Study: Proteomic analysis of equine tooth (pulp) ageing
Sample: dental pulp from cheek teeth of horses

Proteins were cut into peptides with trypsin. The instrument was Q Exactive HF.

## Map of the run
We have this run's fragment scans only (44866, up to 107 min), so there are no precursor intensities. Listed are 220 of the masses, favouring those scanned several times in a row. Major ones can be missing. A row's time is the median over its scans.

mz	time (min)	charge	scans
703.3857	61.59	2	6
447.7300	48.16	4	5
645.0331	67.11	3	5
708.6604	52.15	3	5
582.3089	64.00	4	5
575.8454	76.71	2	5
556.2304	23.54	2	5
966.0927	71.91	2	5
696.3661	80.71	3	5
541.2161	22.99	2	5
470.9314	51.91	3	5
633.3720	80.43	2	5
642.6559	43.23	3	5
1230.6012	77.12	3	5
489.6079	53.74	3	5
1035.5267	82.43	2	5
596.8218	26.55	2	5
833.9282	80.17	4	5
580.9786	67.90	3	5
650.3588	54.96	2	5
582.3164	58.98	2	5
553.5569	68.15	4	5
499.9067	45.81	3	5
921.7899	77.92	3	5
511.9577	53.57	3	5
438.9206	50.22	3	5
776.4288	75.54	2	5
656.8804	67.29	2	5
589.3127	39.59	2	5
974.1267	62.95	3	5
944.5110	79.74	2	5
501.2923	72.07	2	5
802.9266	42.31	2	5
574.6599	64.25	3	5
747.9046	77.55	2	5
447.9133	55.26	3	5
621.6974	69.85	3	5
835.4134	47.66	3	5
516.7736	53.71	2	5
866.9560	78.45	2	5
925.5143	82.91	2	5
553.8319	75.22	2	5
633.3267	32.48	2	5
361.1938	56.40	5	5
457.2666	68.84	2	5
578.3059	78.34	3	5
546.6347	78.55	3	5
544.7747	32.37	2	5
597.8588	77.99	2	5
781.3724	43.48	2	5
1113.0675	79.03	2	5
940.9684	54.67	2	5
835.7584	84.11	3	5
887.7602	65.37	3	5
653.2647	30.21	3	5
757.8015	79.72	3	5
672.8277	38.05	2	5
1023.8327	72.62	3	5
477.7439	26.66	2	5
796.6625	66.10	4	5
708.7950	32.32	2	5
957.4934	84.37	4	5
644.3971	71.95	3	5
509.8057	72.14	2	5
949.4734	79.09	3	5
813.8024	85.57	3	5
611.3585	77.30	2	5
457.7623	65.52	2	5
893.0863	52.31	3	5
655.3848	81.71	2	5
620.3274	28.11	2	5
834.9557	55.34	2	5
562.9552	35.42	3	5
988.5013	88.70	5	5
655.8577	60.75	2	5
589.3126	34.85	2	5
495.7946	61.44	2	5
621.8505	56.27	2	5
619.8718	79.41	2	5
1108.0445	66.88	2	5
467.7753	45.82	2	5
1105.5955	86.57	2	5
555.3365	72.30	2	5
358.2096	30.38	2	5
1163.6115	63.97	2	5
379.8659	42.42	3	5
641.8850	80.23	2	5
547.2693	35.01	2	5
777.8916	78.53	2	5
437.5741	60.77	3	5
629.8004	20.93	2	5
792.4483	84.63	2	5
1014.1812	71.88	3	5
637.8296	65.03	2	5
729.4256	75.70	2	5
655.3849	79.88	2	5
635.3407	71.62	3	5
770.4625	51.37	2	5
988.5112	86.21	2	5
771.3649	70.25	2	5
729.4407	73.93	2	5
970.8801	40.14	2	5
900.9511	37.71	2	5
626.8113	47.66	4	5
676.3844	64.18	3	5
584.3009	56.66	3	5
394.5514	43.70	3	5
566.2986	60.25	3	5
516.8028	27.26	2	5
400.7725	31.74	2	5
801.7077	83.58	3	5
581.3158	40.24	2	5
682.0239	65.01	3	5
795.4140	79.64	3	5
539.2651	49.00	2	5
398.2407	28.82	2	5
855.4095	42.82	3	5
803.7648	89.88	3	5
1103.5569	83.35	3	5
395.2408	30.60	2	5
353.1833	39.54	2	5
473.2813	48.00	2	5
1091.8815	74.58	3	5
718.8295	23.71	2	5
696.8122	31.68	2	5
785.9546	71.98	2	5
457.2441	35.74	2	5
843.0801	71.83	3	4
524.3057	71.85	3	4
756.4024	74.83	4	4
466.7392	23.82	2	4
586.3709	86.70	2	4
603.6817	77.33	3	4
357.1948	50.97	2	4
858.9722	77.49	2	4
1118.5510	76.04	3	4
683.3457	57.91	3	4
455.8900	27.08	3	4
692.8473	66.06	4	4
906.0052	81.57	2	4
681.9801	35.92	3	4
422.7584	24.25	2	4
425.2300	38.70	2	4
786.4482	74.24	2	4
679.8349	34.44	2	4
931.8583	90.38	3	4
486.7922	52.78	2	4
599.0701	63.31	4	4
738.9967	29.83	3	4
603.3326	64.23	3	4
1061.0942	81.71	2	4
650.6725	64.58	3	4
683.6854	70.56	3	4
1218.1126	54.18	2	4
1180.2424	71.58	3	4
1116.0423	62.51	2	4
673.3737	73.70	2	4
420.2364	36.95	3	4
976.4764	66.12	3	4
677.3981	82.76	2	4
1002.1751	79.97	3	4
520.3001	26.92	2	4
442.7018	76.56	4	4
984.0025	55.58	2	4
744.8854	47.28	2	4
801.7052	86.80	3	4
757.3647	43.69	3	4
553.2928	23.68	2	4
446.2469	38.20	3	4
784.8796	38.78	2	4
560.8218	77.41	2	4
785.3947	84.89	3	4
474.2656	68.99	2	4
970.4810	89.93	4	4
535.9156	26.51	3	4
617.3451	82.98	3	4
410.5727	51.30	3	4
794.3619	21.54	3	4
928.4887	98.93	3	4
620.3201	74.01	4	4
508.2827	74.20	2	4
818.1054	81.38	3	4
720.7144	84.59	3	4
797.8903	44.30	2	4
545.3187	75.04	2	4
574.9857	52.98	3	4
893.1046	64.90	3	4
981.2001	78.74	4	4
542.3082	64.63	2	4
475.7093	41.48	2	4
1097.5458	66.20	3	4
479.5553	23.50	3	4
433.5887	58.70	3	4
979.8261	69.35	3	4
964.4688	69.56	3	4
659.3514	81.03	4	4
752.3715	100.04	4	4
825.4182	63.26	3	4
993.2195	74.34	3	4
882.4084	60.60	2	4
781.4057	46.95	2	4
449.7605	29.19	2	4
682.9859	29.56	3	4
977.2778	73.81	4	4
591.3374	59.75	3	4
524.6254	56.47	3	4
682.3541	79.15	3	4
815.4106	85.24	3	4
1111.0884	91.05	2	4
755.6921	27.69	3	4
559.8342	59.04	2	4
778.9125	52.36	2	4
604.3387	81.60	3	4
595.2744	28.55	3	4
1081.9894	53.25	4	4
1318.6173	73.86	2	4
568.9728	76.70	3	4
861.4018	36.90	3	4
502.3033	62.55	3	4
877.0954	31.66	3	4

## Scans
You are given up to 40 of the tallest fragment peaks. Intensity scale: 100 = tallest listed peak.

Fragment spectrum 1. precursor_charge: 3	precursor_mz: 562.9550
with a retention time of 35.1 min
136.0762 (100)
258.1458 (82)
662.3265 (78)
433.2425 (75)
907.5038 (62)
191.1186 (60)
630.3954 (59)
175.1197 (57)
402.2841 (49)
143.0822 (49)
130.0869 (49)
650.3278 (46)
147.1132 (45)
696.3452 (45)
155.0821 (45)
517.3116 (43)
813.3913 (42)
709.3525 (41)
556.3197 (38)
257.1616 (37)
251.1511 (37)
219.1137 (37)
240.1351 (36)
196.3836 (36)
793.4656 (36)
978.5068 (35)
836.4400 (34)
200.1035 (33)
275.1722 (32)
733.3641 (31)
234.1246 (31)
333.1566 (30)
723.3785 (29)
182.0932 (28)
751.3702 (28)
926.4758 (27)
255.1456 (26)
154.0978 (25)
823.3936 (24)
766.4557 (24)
Peptide call: AATSRYTLNFESAQK
Confidence in the match: 99%
Protein: Versican core protein (VCAN, A0A5F5PVK6)
Fragment assignments:
130.09: y1-NH3
136.08: imm. Y
143.08: b2
147.11: y1
200.10: int(AQ)
257.16: y2-H2O
258.15: y2-NH3
275.17: y2
433.24: y4
650.33: b6
662.33: b12-H2O 2+
709.35: y6
723.38: a7
733.36: b7-H2O
751.37: b7
823.39: y7
978.51: b9

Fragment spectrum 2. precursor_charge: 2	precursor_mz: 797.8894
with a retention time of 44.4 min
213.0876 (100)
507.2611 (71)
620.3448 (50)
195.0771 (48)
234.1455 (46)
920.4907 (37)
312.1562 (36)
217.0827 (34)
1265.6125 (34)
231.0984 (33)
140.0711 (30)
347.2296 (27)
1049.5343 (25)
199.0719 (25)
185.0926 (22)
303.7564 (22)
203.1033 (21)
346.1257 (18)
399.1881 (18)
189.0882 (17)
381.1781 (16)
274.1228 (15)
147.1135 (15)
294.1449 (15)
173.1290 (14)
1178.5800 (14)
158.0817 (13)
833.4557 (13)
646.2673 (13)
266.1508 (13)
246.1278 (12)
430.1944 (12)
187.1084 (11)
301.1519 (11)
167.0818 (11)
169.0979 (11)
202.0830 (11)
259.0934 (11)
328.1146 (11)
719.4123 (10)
Peptide call: ETVSEESNVLC(cam)LSK
Confidence in the match: 99%
Protein: Elongation factor 2 (EEF2, F6UUS3)
Fragment assignments:
147.11: y1
169.10: int(VS-H2O)
187.11: int(VS)
189.09: int(SE-CO)
199.07: int(SE-H2O)
202.08: int(SN)
203.10: a2
213.09: b2-H2O
217.08: int(SE)
231.10: b2
234.15: y2
246.13: int(LC(cam)-CO)
259.09: int(EE)
274.12: int(LC(cam))
301.15: int(SNV)
312.16: b3-H2O
328.11: int(SEE-H2O)
346.13: int(SEE)
347.23: y3
399.19: b4-H2O
430.19: int(ESNV)
507.26: y4
620.34: y5
719.41: y6
833.46: y7
920.49: y8
1049.53: y9
1178.58: y10
1265.61: y11

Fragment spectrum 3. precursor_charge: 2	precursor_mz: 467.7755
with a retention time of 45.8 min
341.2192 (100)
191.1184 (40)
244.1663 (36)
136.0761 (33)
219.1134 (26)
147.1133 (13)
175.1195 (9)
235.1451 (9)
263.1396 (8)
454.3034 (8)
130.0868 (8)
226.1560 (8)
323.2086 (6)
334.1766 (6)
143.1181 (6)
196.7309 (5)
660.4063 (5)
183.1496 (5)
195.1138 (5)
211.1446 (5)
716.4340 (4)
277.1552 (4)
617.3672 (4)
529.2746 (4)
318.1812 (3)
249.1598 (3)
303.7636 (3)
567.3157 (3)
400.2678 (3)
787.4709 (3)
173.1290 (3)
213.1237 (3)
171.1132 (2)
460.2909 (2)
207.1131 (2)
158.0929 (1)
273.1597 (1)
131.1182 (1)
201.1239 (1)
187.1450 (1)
Peptide call: FAVYLPPK
Confidence in the match: 99%
Protein: S-formylglutathione hydrolase (ESD, F6XS05)
Fragment assignments:
130.09: y1-NH3
136.08: imm. Y
143.12: int(AV-CO)
147.11: y1
171.11: int(AV)
183.15: int(LP-CO)
191.12: a2
195.11: int(PP)
211.14: int(LP)
219.11: b2
226.16: y2-H2O
235.15: int(VY-CO)
244.17: y2
249.16: int(YL-CO)
263.14: int(VY)
277.16: int(YL)
318.18: b3
323.21: y3-H2O
334.18: int(AVY)
341.22: y3
454.30: y4
617.37: y5
716.43: y6
787.47: y7

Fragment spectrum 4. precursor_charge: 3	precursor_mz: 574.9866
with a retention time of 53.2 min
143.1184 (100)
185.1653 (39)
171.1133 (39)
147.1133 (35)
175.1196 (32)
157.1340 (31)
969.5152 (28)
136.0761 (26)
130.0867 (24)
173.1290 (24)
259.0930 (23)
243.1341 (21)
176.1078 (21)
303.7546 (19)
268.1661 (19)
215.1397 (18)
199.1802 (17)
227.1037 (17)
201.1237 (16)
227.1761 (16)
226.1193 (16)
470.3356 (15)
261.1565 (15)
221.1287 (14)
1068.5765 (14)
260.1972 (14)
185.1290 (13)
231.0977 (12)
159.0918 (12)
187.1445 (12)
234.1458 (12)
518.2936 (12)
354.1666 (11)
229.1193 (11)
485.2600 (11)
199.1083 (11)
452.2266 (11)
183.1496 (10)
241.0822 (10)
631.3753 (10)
Peptide call: GLEELLVGGSHLKENK
Confidence in the match: 90%
Protein: Collagen alpha-1(VI) chain (COL6A1, A0A3Q2KM06)
Fragment assignments:
130.09: y1-NH3
143.12: a2
147.11: y1
171.11: b2
261.16: y2
485.26: y9 2+
518.29: y4
631.38: y5
969.52: y9
1068.58: y10

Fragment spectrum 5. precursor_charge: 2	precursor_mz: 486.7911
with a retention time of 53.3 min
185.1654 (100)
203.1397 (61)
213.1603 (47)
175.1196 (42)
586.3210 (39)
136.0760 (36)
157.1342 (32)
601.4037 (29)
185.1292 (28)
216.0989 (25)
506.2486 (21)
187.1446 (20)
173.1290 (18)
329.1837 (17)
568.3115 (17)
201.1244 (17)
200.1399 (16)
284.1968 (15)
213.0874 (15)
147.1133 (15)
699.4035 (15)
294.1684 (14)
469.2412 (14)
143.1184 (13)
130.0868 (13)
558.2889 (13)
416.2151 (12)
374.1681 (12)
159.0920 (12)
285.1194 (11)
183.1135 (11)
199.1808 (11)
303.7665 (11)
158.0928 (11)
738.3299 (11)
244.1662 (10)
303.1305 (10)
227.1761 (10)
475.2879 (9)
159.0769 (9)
Peptide call: LVASSQLALA
Confidence in the match: 99%
Protein: Albumin (ALB, P35747)
Fragment assignments:
185.13: y2-H2O
185.17: a2
203.14: y2
213.16: b2
284.20: b3
285.12: int(SSQ-H2O)
303.13: int(SSQ)
329.18: int(SQL)
374.17: int(ASSQ)
416.22: int(SSQL)
568.31: b6-H2O
586.32: b6
699.40: b7

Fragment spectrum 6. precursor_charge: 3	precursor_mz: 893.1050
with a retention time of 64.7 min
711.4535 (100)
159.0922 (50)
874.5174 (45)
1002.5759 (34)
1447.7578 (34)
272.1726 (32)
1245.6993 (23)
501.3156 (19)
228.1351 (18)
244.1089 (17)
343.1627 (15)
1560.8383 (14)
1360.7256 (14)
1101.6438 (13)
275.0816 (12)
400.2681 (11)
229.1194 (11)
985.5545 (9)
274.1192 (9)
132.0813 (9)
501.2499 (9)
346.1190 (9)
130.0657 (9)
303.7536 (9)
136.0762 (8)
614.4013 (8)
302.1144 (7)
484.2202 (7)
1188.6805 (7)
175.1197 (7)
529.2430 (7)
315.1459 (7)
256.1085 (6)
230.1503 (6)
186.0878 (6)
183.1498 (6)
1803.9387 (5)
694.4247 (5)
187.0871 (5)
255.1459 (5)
Peptide call: GGLDWC(cam)NAGWLSDGSVQYPITKPR
Confidence in the match: 99%
Protein: Hyaluronan and proteoglycan link protein 1 (HAPLN1, Q28381)
Fragment assignments:
136.08: imm. Y
159.09: imm. W
175.12: y1
186.09: int(NA)
228.14: b3
229.12: int(LD)
230.15: int(TK)
244.11: int(GW)
255.15: y2-NH3
272.17: y2
274.12: int(DW-CO)
275.08: int(C(cam)N)
302.11: int(DW)
315.15: int(AGW)
343.16: b4
346.12: int(C(cam)NA)
400.27: y3
501.25: a5
501.32: y4
529.24: b5
614.40: y5
694.42: y6-NH3
711.45: y6
874.52: y7
985.55: y8-NH3
1002.58: y8
1101.64: y9
1188.68: y10
1245.70: y11
1360.73: y12
1447.76: y13
1560.84: y14
1803.94: y16

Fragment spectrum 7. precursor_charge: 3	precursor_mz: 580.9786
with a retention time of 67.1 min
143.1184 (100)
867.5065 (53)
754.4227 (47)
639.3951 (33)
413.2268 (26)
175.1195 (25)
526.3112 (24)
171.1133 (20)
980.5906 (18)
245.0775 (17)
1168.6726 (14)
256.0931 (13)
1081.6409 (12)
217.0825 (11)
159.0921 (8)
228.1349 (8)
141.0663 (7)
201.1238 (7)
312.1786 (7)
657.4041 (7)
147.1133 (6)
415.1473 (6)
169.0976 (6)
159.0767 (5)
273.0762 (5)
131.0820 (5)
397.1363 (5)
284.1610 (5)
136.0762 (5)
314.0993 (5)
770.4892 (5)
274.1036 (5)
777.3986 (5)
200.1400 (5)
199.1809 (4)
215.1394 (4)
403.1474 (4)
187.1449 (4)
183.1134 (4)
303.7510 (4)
Peptide call: GLGTDESTIIDIITHR
Confidence in the match: 99%
Protein: Annexin (ANXA6, F6W787)
Fragment assignments:
131.08: int(GT-CO)
141.07: int(GT-H2O)
143.12: a2
159.08: int(GT)
171.11: b2
175.12: y1
187.14: int(TI-CO)
200.14: a3
215.14: int(TI)
217.08: int(TD)
228.13: b3
245.08: int(DE)
256.09: int(GTD-H2O)
274.10: int(GTD)
312.18: y2
403.15: int(GTDE)
413.23: y3
526.31: y4
639.40: y5
754.42: y6
777.40: y14-NH3 2+
867.51: y7
980.59: y8
1081.64: y9
1168.67: y10

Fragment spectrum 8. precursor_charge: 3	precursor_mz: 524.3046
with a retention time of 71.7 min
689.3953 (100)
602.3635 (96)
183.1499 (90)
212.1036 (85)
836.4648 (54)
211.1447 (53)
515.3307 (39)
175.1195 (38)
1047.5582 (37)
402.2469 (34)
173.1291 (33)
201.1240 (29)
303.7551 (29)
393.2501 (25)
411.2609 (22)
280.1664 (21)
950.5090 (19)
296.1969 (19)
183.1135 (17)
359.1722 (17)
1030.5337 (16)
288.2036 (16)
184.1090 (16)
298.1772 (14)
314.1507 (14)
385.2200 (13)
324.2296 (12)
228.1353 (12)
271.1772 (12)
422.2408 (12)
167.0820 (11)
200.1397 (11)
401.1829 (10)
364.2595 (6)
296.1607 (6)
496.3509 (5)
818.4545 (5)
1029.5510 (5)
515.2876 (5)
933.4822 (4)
Peptide call: ISLPLPNFSSLNLR
Confidence in the match: 98%
Protein: Vimentin (VIM, F7B5C4)
Fragment assignments:
173.13: a2
175.12: y1
183.11: b2-H2O
183.15: int(LP-CO)
184.11: int(PN-CO)
200.14: int(LN-CO)
201.12: b2
211.14: int(LP)
212.10: int(PN)
228.14: int(LN)
271.18: y2-NH3
280.17: int(SLP-H2O)
288.20: y2
296.20: b3-H2O
298.18: int(SLP)
324.23: int(LPL)
359.17: int(PNF)
385.22: y3-NH3
393.25: b4-H2O
402.25: y3
411.26: b4
422.24: int(PLPN)
515.33: y4
602.36: y5
689.40: y6
818.45: y7-H2O
836.46: y7
933.48: y8-NH3
950.51: y8
1029.55: y9-H2O
1030.53: y9-NH3
1047.56: y9

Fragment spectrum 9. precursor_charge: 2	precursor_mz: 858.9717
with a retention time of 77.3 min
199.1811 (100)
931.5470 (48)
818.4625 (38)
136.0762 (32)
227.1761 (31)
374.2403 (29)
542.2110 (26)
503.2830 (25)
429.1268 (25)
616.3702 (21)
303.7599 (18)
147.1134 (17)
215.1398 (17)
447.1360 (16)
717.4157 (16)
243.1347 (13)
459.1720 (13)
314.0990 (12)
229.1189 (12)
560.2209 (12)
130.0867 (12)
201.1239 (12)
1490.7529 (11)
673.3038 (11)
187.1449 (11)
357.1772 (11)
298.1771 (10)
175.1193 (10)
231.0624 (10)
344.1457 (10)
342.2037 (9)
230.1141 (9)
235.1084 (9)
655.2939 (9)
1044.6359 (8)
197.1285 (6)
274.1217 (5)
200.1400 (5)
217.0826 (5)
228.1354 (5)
Peptide call: ILDDDTIITTLENLK
Confidence in the match: 99%
Protein: Cytoplasmic dynein 1 heavy chain 1 (DYNC1H1, A0A9L0TRH1)
Fragment assignments:
130.09: y1-NH3
147.11: y1
187.14: int(TI-CO)
197.13: int(TI-H2O)
199.18: a2
200.14: int(NL-CO)
201.12: int(LD-CO)
215.14: int(TI)
217.08: int(DT)
227.18: b2
228.14: int(NL)
229.12: int(LD)
231.06: int(DD)
243.13: int(LE)
342.20: b3
344.15: int(LDD)
357.18: int(LEN)
374.24: y3
447.14: int(DDDT)
459.17: int(LDDD)
503.28: y4
616.37: y5
655.29: b6-H2O
673.30: b6
717.42: y6
818.46: y7
931.55: y8
1044.64: y9
1490.75: y13

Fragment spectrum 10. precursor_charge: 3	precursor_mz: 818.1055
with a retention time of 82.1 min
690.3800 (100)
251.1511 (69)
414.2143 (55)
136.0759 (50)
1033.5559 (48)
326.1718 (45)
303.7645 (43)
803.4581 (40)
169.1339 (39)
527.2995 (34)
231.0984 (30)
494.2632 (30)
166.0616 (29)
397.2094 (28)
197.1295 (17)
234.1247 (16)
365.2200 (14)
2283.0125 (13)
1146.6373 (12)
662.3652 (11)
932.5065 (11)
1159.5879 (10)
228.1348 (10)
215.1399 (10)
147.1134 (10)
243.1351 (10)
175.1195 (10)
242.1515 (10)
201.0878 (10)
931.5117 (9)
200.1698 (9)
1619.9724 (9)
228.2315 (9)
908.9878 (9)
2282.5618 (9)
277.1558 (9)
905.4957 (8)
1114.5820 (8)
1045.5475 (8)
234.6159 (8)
Peptide call: IHYLYLQNNFITELPVEAFK
Confidence in the match: 99%
Protein: Proline and arginine rich end leucine rich repeat protein (PRELP, A0A5F5PMQ1)
Fragment assignments:
136.08: imm. Y
147.11: y1
169.13: int(PV-CO)
197.13: int(PV)
201.09: int(EA)
215.14: int(IT)
231.10: int(TE)
242.15: int(LQ)
243.14: int(EL)
251.15: b2
277.16: y2-NH3
326.17: int(PVE)
365.22: y3
397.21: int(PVEA)
414.21: b3
494.26: y4
527.30: b4
690.38: y6
803.46: b6
931.51: b7
932.51: y8
1033.56: y9
1045.55: b8
1146.64: y10
1159.59: b9

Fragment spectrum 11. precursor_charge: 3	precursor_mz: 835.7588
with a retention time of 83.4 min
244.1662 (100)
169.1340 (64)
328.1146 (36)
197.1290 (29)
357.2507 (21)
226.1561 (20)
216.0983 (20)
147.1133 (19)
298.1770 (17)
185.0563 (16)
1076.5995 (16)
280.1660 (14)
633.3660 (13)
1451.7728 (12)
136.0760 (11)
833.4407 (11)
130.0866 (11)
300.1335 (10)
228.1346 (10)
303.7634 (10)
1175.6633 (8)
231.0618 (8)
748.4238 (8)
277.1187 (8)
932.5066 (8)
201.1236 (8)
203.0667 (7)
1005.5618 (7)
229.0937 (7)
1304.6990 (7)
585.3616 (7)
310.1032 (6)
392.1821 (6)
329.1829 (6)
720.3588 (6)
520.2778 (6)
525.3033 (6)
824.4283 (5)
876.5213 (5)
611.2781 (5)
Peptide call: DDPVTNLNNAFEVAEKYLDIPK
Confidence in the match: 99%
Protein: F-actin cross-linking protein (ACTN4, A0A3Q2I5S8)
Fragment assignments:
130.09: y1-NH3
136.08: imm. Y
147.11: y1
169.13: int(PV-CO)
197.13: int(PV)
201.12: int(VT)
203.07: a2
216.10: int(TN)
226.16: y2-H2O
228.13: int(NL)
229.09: int(NN)
231.06: b2
244.17: y2
277.12: int(FE)
280.17: int(PVT-H2O)
298.18: int(PVT)
300.13: int(NNA)
310.10: b3-H2O
328.11: b3
329.18: int(TNL)
357.25: y3
392.18: int(YLD)
520.28: int(KYLD)
525.30: int(PVTNL)
585.36: y5
748.42: y6
876.52: y7
932.51: y16 2+
1005.56: y8
1076.60: y9
1175.66: y10
1451.77: y12

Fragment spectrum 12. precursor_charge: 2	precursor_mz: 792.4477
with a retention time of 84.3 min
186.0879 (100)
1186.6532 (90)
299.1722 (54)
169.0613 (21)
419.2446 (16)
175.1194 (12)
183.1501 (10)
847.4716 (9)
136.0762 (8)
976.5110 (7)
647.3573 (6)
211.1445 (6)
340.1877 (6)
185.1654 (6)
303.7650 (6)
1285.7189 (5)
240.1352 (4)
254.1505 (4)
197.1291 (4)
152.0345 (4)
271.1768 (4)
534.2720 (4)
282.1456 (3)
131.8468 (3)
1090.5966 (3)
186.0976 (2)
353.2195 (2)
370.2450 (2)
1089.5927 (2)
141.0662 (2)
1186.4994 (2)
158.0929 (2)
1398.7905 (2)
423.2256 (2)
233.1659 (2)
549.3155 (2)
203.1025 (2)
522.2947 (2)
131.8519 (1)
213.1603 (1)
Peptide call: GQLVPLETVLDMLR
Confidence in the match: 99%
Protein: Adenylate kinase isoenzyme 1 (AK1, A0A3Q2IFY3)
Fragment assignments:
158.09: a2
169.06: b2-NH3
175.12: y1
183.15: int(PL-CO)
185.17: int(LV-CO)
186.09: b2
197.13: int(VP)
211.14: int(PL)
213.16: int(LV)
271.18: a3
282.15: b3-NH3
299.17: b3
340.19: int(PLE)
419.24: y3
534.27: y4
647.36: y5
847.47: y7
976.51: y8
1089.59: y9
1186.65: y10
1285.72: y11

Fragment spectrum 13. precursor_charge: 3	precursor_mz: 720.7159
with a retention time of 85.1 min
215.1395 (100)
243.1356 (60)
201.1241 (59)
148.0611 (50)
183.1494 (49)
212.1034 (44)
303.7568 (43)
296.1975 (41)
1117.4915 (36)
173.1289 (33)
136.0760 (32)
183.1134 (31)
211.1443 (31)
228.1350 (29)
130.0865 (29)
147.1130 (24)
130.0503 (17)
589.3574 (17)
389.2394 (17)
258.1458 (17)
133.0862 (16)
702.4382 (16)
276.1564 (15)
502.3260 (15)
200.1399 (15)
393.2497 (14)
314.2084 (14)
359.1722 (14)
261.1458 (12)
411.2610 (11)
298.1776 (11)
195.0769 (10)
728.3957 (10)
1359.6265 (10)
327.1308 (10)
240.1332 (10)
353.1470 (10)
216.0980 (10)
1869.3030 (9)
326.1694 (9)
Peptide call: IETELRDIC(cam)NDVLSLLEK
Confidence in the match: 90%
Protein: Tyrosine 3-monooxygenase/tryptophan 5-monooxygenase activation protein zeta (YWHAZ, A0A9L0SRR1)
Fragment assignments:
130.09: y1-NH3
147.11: y1
215.14: a2
243.14: b2
258.15: y2-H2O
276.16: y2
296.20: int(LSL-H2O)
314.21: int(LSL)
326.17: b3-H2O
389.24: y3
502.33: y4
589.36: y5
702.44: y6
1359.63: b11

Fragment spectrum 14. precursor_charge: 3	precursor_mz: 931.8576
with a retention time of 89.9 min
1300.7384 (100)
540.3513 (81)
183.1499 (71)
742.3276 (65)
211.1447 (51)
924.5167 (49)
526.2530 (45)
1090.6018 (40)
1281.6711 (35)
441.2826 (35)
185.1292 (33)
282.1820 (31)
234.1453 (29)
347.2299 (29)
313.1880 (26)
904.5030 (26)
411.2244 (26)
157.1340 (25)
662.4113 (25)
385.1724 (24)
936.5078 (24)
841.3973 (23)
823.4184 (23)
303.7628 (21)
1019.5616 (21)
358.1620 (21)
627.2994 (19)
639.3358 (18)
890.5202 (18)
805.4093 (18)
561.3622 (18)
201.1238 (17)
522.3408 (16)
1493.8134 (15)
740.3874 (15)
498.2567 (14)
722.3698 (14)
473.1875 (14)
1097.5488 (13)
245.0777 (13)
Peptide call: LAQKVPTADLEDVLPLAEDITTILSK
Confidence in the match: 99%
Protein: Vitamin D-binding protein (GC, F6T0P6)
Fragment assignments:
157.13: a2
183.15: int(LP-CO)
185.13: b2
201.12: int(LS)
211.14: int(LP)
234.15: y2
245.08: int(ED)
282.18: int(PLA)
313.19: b3
347.23: y3
358.16: int(DLE)
385.17: int(PTAD)
411.22: int(PLAE)
441.28: b4
473.19: int(DLED)
498.26: int(PTADL)
522.34: b5-H2O
526.25: int(PLAED)
540.35: b5
561.36: y5
627.30: int(PTADLE)
639.34: int(PLAEDI)
662.41: y6
890.52: y8
924.52: b9
1019.56: y9
1090.60: y10
1281.67: b12
1300.74: y12
1493.81: b14

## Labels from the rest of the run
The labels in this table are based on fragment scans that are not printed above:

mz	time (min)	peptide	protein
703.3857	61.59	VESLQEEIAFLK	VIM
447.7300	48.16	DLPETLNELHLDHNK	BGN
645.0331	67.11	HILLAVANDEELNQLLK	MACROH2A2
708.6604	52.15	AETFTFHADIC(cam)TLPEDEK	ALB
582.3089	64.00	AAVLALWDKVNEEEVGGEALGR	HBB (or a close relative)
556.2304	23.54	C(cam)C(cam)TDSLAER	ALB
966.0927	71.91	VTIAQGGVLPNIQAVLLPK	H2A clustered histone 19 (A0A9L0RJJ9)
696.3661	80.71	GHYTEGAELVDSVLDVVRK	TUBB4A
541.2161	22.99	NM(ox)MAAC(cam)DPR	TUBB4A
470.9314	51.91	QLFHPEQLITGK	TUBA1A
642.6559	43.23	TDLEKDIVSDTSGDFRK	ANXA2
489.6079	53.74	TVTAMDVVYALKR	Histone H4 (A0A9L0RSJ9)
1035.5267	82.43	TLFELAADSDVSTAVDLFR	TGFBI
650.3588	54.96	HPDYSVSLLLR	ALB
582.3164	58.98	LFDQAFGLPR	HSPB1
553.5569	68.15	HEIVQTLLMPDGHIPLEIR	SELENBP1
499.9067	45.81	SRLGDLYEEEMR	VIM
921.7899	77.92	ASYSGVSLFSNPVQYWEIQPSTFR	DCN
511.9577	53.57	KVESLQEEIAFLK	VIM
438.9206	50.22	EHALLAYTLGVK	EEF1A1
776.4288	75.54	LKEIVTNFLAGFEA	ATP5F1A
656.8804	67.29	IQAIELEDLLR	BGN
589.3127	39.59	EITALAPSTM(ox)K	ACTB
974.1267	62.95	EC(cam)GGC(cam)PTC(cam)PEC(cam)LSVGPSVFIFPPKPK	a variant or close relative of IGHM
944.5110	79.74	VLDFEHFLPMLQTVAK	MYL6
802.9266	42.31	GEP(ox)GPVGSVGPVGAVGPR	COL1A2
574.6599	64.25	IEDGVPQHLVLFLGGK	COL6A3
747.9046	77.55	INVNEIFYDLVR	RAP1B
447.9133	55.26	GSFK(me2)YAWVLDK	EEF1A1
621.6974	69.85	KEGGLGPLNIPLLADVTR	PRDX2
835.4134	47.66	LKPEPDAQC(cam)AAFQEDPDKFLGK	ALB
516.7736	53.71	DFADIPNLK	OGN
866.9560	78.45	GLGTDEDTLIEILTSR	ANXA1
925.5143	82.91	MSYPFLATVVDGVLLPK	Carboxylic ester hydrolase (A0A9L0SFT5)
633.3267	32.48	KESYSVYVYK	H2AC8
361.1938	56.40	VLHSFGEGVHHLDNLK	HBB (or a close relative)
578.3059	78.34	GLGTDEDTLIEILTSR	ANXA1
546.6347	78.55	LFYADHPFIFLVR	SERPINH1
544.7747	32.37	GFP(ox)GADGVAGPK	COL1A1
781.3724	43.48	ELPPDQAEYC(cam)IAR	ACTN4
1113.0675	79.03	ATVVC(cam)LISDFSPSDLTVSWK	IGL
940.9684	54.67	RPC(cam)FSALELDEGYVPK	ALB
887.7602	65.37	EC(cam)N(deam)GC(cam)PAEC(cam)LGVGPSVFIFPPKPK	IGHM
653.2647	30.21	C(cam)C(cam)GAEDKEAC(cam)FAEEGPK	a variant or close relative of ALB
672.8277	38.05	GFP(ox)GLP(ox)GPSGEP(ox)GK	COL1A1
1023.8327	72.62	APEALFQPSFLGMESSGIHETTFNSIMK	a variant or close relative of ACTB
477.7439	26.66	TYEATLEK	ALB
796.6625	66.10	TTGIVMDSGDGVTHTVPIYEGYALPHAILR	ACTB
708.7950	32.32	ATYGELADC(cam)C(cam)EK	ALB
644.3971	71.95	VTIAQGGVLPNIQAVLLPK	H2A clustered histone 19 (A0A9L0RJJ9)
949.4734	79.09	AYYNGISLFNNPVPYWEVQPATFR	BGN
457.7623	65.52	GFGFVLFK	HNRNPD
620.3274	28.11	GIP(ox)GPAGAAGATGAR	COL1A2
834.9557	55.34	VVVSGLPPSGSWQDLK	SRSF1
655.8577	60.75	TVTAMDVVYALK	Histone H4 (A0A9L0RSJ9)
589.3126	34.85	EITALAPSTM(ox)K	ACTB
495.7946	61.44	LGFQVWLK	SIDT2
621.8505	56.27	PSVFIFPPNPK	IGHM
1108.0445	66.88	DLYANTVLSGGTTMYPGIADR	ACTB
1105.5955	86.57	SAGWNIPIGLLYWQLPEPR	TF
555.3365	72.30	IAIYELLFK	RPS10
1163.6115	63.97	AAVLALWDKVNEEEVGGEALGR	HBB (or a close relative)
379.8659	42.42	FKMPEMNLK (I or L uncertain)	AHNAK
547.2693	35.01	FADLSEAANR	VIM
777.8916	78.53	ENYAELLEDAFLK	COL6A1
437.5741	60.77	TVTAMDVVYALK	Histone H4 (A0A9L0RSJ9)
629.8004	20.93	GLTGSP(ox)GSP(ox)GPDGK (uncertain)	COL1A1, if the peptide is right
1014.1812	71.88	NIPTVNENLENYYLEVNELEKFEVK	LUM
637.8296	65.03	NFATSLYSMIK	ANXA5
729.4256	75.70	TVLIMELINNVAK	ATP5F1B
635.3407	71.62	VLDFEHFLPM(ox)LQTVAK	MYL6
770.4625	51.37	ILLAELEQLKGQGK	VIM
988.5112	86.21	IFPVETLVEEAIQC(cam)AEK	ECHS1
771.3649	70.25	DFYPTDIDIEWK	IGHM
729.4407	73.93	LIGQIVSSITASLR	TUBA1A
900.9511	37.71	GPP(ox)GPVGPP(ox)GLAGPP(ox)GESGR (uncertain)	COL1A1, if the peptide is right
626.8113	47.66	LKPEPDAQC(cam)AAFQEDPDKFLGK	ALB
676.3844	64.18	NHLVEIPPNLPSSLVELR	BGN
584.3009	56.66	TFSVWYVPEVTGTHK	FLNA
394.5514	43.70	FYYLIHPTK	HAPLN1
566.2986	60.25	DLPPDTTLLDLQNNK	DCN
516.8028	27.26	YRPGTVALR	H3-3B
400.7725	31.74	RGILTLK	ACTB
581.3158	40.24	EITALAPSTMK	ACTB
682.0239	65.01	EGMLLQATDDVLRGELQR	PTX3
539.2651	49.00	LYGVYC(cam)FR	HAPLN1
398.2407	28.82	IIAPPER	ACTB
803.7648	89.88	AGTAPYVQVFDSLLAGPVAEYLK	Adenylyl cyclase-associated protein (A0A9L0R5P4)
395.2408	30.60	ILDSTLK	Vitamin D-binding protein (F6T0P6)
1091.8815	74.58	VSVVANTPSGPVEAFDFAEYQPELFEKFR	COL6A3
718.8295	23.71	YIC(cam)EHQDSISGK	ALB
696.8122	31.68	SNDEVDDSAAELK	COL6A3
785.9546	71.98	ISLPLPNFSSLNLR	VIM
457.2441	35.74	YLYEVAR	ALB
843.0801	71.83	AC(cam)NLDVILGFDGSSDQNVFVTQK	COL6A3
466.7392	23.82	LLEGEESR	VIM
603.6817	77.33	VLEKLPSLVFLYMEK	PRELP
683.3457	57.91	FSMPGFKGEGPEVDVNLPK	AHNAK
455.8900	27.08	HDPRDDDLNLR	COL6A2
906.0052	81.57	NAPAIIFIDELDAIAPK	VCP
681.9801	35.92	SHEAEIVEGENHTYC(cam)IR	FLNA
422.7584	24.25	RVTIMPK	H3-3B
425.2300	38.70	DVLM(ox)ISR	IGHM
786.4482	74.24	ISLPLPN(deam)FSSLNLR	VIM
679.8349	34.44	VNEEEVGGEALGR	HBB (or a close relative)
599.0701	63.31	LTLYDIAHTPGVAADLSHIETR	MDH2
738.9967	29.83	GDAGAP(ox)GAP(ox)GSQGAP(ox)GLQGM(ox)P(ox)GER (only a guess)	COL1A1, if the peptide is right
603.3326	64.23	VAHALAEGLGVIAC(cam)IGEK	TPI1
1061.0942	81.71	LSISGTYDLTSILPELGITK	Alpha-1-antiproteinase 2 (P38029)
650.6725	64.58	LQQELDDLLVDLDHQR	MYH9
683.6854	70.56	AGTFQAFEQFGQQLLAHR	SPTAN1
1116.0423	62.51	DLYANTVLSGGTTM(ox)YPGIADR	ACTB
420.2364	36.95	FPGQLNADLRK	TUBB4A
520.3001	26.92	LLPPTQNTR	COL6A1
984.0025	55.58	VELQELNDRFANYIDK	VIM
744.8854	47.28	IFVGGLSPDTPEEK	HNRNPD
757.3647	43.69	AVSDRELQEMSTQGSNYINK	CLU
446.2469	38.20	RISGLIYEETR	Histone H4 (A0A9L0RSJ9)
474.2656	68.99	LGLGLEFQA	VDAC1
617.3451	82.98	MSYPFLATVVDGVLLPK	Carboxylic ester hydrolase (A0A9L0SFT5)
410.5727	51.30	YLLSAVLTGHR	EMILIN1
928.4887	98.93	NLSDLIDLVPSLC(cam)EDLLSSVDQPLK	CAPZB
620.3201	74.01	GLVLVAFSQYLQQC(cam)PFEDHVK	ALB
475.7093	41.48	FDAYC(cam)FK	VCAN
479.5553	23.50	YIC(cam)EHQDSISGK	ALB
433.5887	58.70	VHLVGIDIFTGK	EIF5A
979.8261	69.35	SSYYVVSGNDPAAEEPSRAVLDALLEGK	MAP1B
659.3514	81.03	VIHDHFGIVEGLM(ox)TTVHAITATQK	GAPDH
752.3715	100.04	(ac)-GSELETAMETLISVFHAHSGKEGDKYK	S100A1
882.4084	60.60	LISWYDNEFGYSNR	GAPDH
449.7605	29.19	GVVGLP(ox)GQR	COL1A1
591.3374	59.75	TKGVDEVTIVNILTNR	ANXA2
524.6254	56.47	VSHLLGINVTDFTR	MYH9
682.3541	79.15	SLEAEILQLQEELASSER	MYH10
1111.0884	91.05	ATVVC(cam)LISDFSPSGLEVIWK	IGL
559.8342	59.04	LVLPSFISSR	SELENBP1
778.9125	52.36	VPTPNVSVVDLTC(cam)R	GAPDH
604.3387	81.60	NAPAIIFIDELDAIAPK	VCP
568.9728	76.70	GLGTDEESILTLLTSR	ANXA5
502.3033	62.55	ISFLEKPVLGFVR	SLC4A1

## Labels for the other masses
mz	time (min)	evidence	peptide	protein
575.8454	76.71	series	probably an ethoxylated polymer, one of a series with steps of C2H4O	-
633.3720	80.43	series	probably an ethoxylated polymer, one of a series with steps of C2H4O	-
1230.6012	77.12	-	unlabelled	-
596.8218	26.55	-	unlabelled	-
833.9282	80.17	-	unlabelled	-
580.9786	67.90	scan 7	GLGTDESTIIDIITHR	ANXA6
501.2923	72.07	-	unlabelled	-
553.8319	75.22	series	probably an ethoxylated polymer, one of a series with steps of C2H4O	-
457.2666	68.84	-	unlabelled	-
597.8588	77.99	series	probably an ethoxylated polymer, one of a series with steps of C2H4O	-
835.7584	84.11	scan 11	DDPVTNLNNAFEVAEKYLDIPK	ACTN4
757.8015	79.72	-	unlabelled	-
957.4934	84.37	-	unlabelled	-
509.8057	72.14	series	probably an ethoxylated polymer, one of a series with steps of C2H4O	-
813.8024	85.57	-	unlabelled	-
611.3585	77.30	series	probably an ethoxylated polymer, one of a series with steps of C2H4O	-
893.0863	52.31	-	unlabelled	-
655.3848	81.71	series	probably an ethoxylated polymer, one of a series with steps of C2H4O	-
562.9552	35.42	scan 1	AATSRYTLNFESAQK	VCAN
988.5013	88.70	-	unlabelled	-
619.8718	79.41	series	probably an ethoxylated polymer, one of a series with steps of C2H4O	-
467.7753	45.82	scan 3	FAVYLPPK	ESD
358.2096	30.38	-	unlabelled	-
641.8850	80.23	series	probably an ethoxylated polymer, one of a series with steps of C2H4O	-
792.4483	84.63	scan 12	GQLVPLETVLDMLR	AK1
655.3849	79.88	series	probably an ethoxylated polymer, one of a series with steps of C2H4O	-
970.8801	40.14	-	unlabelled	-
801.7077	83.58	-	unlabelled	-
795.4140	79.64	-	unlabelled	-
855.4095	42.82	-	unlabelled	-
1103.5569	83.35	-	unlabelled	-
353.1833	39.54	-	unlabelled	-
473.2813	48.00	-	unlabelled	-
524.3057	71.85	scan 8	ISLPLPNFSSLNLR	VIM
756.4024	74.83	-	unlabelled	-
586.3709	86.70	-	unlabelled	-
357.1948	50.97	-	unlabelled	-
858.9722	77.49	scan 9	ILDDDTIITTLENLK	DYNC1H1
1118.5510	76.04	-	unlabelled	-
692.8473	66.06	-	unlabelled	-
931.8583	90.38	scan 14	LAQKVPTADLEDVLPLAEDITTILSK	Vitamin D-binding protein (F6T0P6)
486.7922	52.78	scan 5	LVASSQLALA	ALB
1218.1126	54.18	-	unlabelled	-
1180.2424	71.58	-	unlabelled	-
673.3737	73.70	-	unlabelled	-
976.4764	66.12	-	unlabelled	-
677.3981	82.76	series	probably an ethoxylated polymer, one of a series with steps of C2H4O	-
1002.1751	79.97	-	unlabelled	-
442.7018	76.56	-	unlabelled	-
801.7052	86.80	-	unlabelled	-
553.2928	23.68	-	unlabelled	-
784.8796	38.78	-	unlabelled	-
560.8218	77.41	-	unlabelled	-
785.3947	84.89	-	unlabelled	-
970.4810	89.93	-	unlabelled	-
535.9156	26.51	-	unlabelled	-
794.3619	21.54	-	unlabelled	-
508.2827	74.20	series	probably an ethoxylated polymer, one of a series with steps of C2H4O	-
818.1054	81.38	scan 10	IHYLYLQNNFITELPVEAFK	PRELP
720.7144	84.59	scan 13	IETELRDIC(cam)NDVLSLLEK	YWHAZ
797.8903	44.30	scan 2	ETVSEESNVLC(cam)LSK	EEF2
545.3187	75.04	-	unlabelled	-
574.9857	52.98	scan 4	GLEELLVGGSHLKENK	COL6A1
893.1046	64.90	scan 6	GGLDWC(cam)NAGWLSDGSVQYPITKPR	HAPLN1
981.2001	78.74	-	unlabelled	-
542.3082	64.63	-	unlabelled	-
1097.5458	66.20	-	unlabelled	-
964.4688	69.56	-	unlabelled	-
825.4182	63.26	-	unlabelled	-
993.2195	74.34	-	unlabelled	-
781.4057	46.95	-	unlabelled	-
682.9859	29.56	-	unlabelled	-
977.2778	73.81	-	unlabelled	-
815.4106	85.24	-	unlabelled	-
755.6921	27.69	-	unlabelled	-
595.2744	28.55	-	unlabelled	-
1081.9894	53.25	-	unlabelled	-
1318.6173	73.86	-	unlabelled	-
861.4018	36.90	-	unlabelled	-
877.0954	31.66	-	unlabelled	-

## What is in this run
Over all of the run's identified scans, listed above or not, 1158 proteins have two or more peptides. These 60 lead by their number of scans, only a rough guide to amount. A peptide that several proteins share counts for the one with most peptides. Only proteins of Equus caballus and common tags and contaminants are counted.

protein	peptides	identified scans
Albumin (ALB, P35747)	84	901
Actin, cytoplasmic 1 (ACTB, P60708)	52	679
Vimentin (VIM, F7B5C4)	70	614
Collagen alpha-3(VI) chain (COL6A3, A0A5F5PTP6)	105	333
Tubulin beta chain (TUBB4A, A0A3Q2H3R5)	49	313
Filamin A (FLNA, F7BH02)	117	296
Hemoglobin subunit alpha (HBA, P01958)	12	213
Hemoglobin subunit beta (HBB, P02062)	20	212
AHNAK nucleoprotein (AHNAK, A0A3Q2HJF2)	149	200
Collagen type I alpha 1 chain (COL1A1, A0A9L0RB71)	48	190
Histone H4 (A0A9L0RSJ9)	12	178
Myosin-9 (MYH9, F6X485)	89	173
Tenascin (TNC, A0A3Q2HD92)	68	145
Fibrillin-1 (FBN1, F7CKI7)	75	139
Serotransferrin (TF, P27425)	40	139
Glyceraldehyde-3-phosphate dehydrogenase (GAPDH, A0A9L0SCR2)	23	137
Mimecan (OGN, F6PVJ6)	18	136
Tubulin alpha chain (TUBA1A, A0A3Q2GY21)	31	131
Collagen type I alpha 2 chain (COL1A2, F6RTI8)	42	124
Collagen alpha-1(VI) chain (COL6A1, A0A3Q2KM06)	30	119
Filamin B (FLNB, A0A5F5PVA4)	78	118
Collagen type III alpha 1 chain (COL3A1, A0A9L0T3T3)	45	116
Spectrin alpha chain, non-erythrocytic 1 (SPTAN1, F6UPM7)	72	113
Hyaluronan and proteoglycan link protein 1 (HAPLN1, Q28381)	30	113
Versican core protein (VCAN, A0A5F5PVK6)	25	113
Histone H2B (H2AC8, A0A9L0R2L2)	8	108
Annexin (ANXA2, A0A9L0RJG1)	26	105
Immunoglobulin heavy constant mu (IGHM, A0A5F5PLA4)	20	102
F-actin cross-linking protein (ACTN4, A0A3Q2I5S8)	41	101
Elongation factor 1-alpha 1 (EEF1A1, A2Q0Z0)	26	93
Plectin (PLEC, A0A9L0RSR0)	77	88
Microtubule associated protein 1B (MAP1B, A0A9L0TGU3)	49	88
Spectrin beta chain (SPTBN1, F6UM00)	63	87
Myosin-10 (MYH10, A0A3Q2I8P4)	54	87
Pyruvate kinase (PKM, A0A3Q2I196)	28	87
Prelamin-A/C (LMNA, A0A9L0R6R8)	45	84
Fibronectin (FN1, Q28377)	48	82
Nestin (NES, F6YXF3)	45	82
Methanethiol oxidase (SELENBP1, A0A5F5PKV5)	29	81
Biglycan (BGN, O46403)	20	81
Collagen alpha-2(VI) chain (COL6A2, A0A9L0T114)	30	78
Annexin A1 (ANXA1, Q8HZM6)	26	76
Inter-alpha-trypsin inhibitor heavy chain 2 (ITIH2, F7DAF6)	28	75
Histone H3 (H3-3B, A0A9R1SHG0)	8	75
Galectin (A0A9L0RP68)	13	74
Talin 1 (TLN1, A0A9L0T6A2)	53	73
Gelsolin (GSN, Q28372)	29	72
Decorin (DCN, O46542)	20	71
phosphopyruvate hydratase (ENO1, A0A3Q2IEM4)	27	69
H2A clustered histone 19 (A0A9L0RJJ9)	9	69
Cytoplasmic dynein 1 heavy chain 1 (DYNC1H1, A0A9L0TRH1)	50	67
Tropomyosin 1 (TPM1, A0A3Q2GX84)	34	67
Transforming growth factor-beta-induced protein ig-h3 (TGFBI, F6UMQ4)	21	62
H(+)-transporting two-sector ATPase (ATP5F1B, A0A9L0TKA3)	21	62
Lumican (LUM, A0A9L0T021)	12	61
ATP synthase subunit alpha (ATP5F1A, F6XUJ2)	26	58
Heat shock cognate 71 kDa protein (HSPA8, A2Q0Z1)	32	57
Annexin (ANXA5, A0A3Q2I5B6)	15	53
Alpha-1-B glycoprotein (A1BG, F6VJR6)	20	50
Trifunctional enzyme subunit alpha, mitochondrial (HADHA, A0A9L0R7T0)	25	49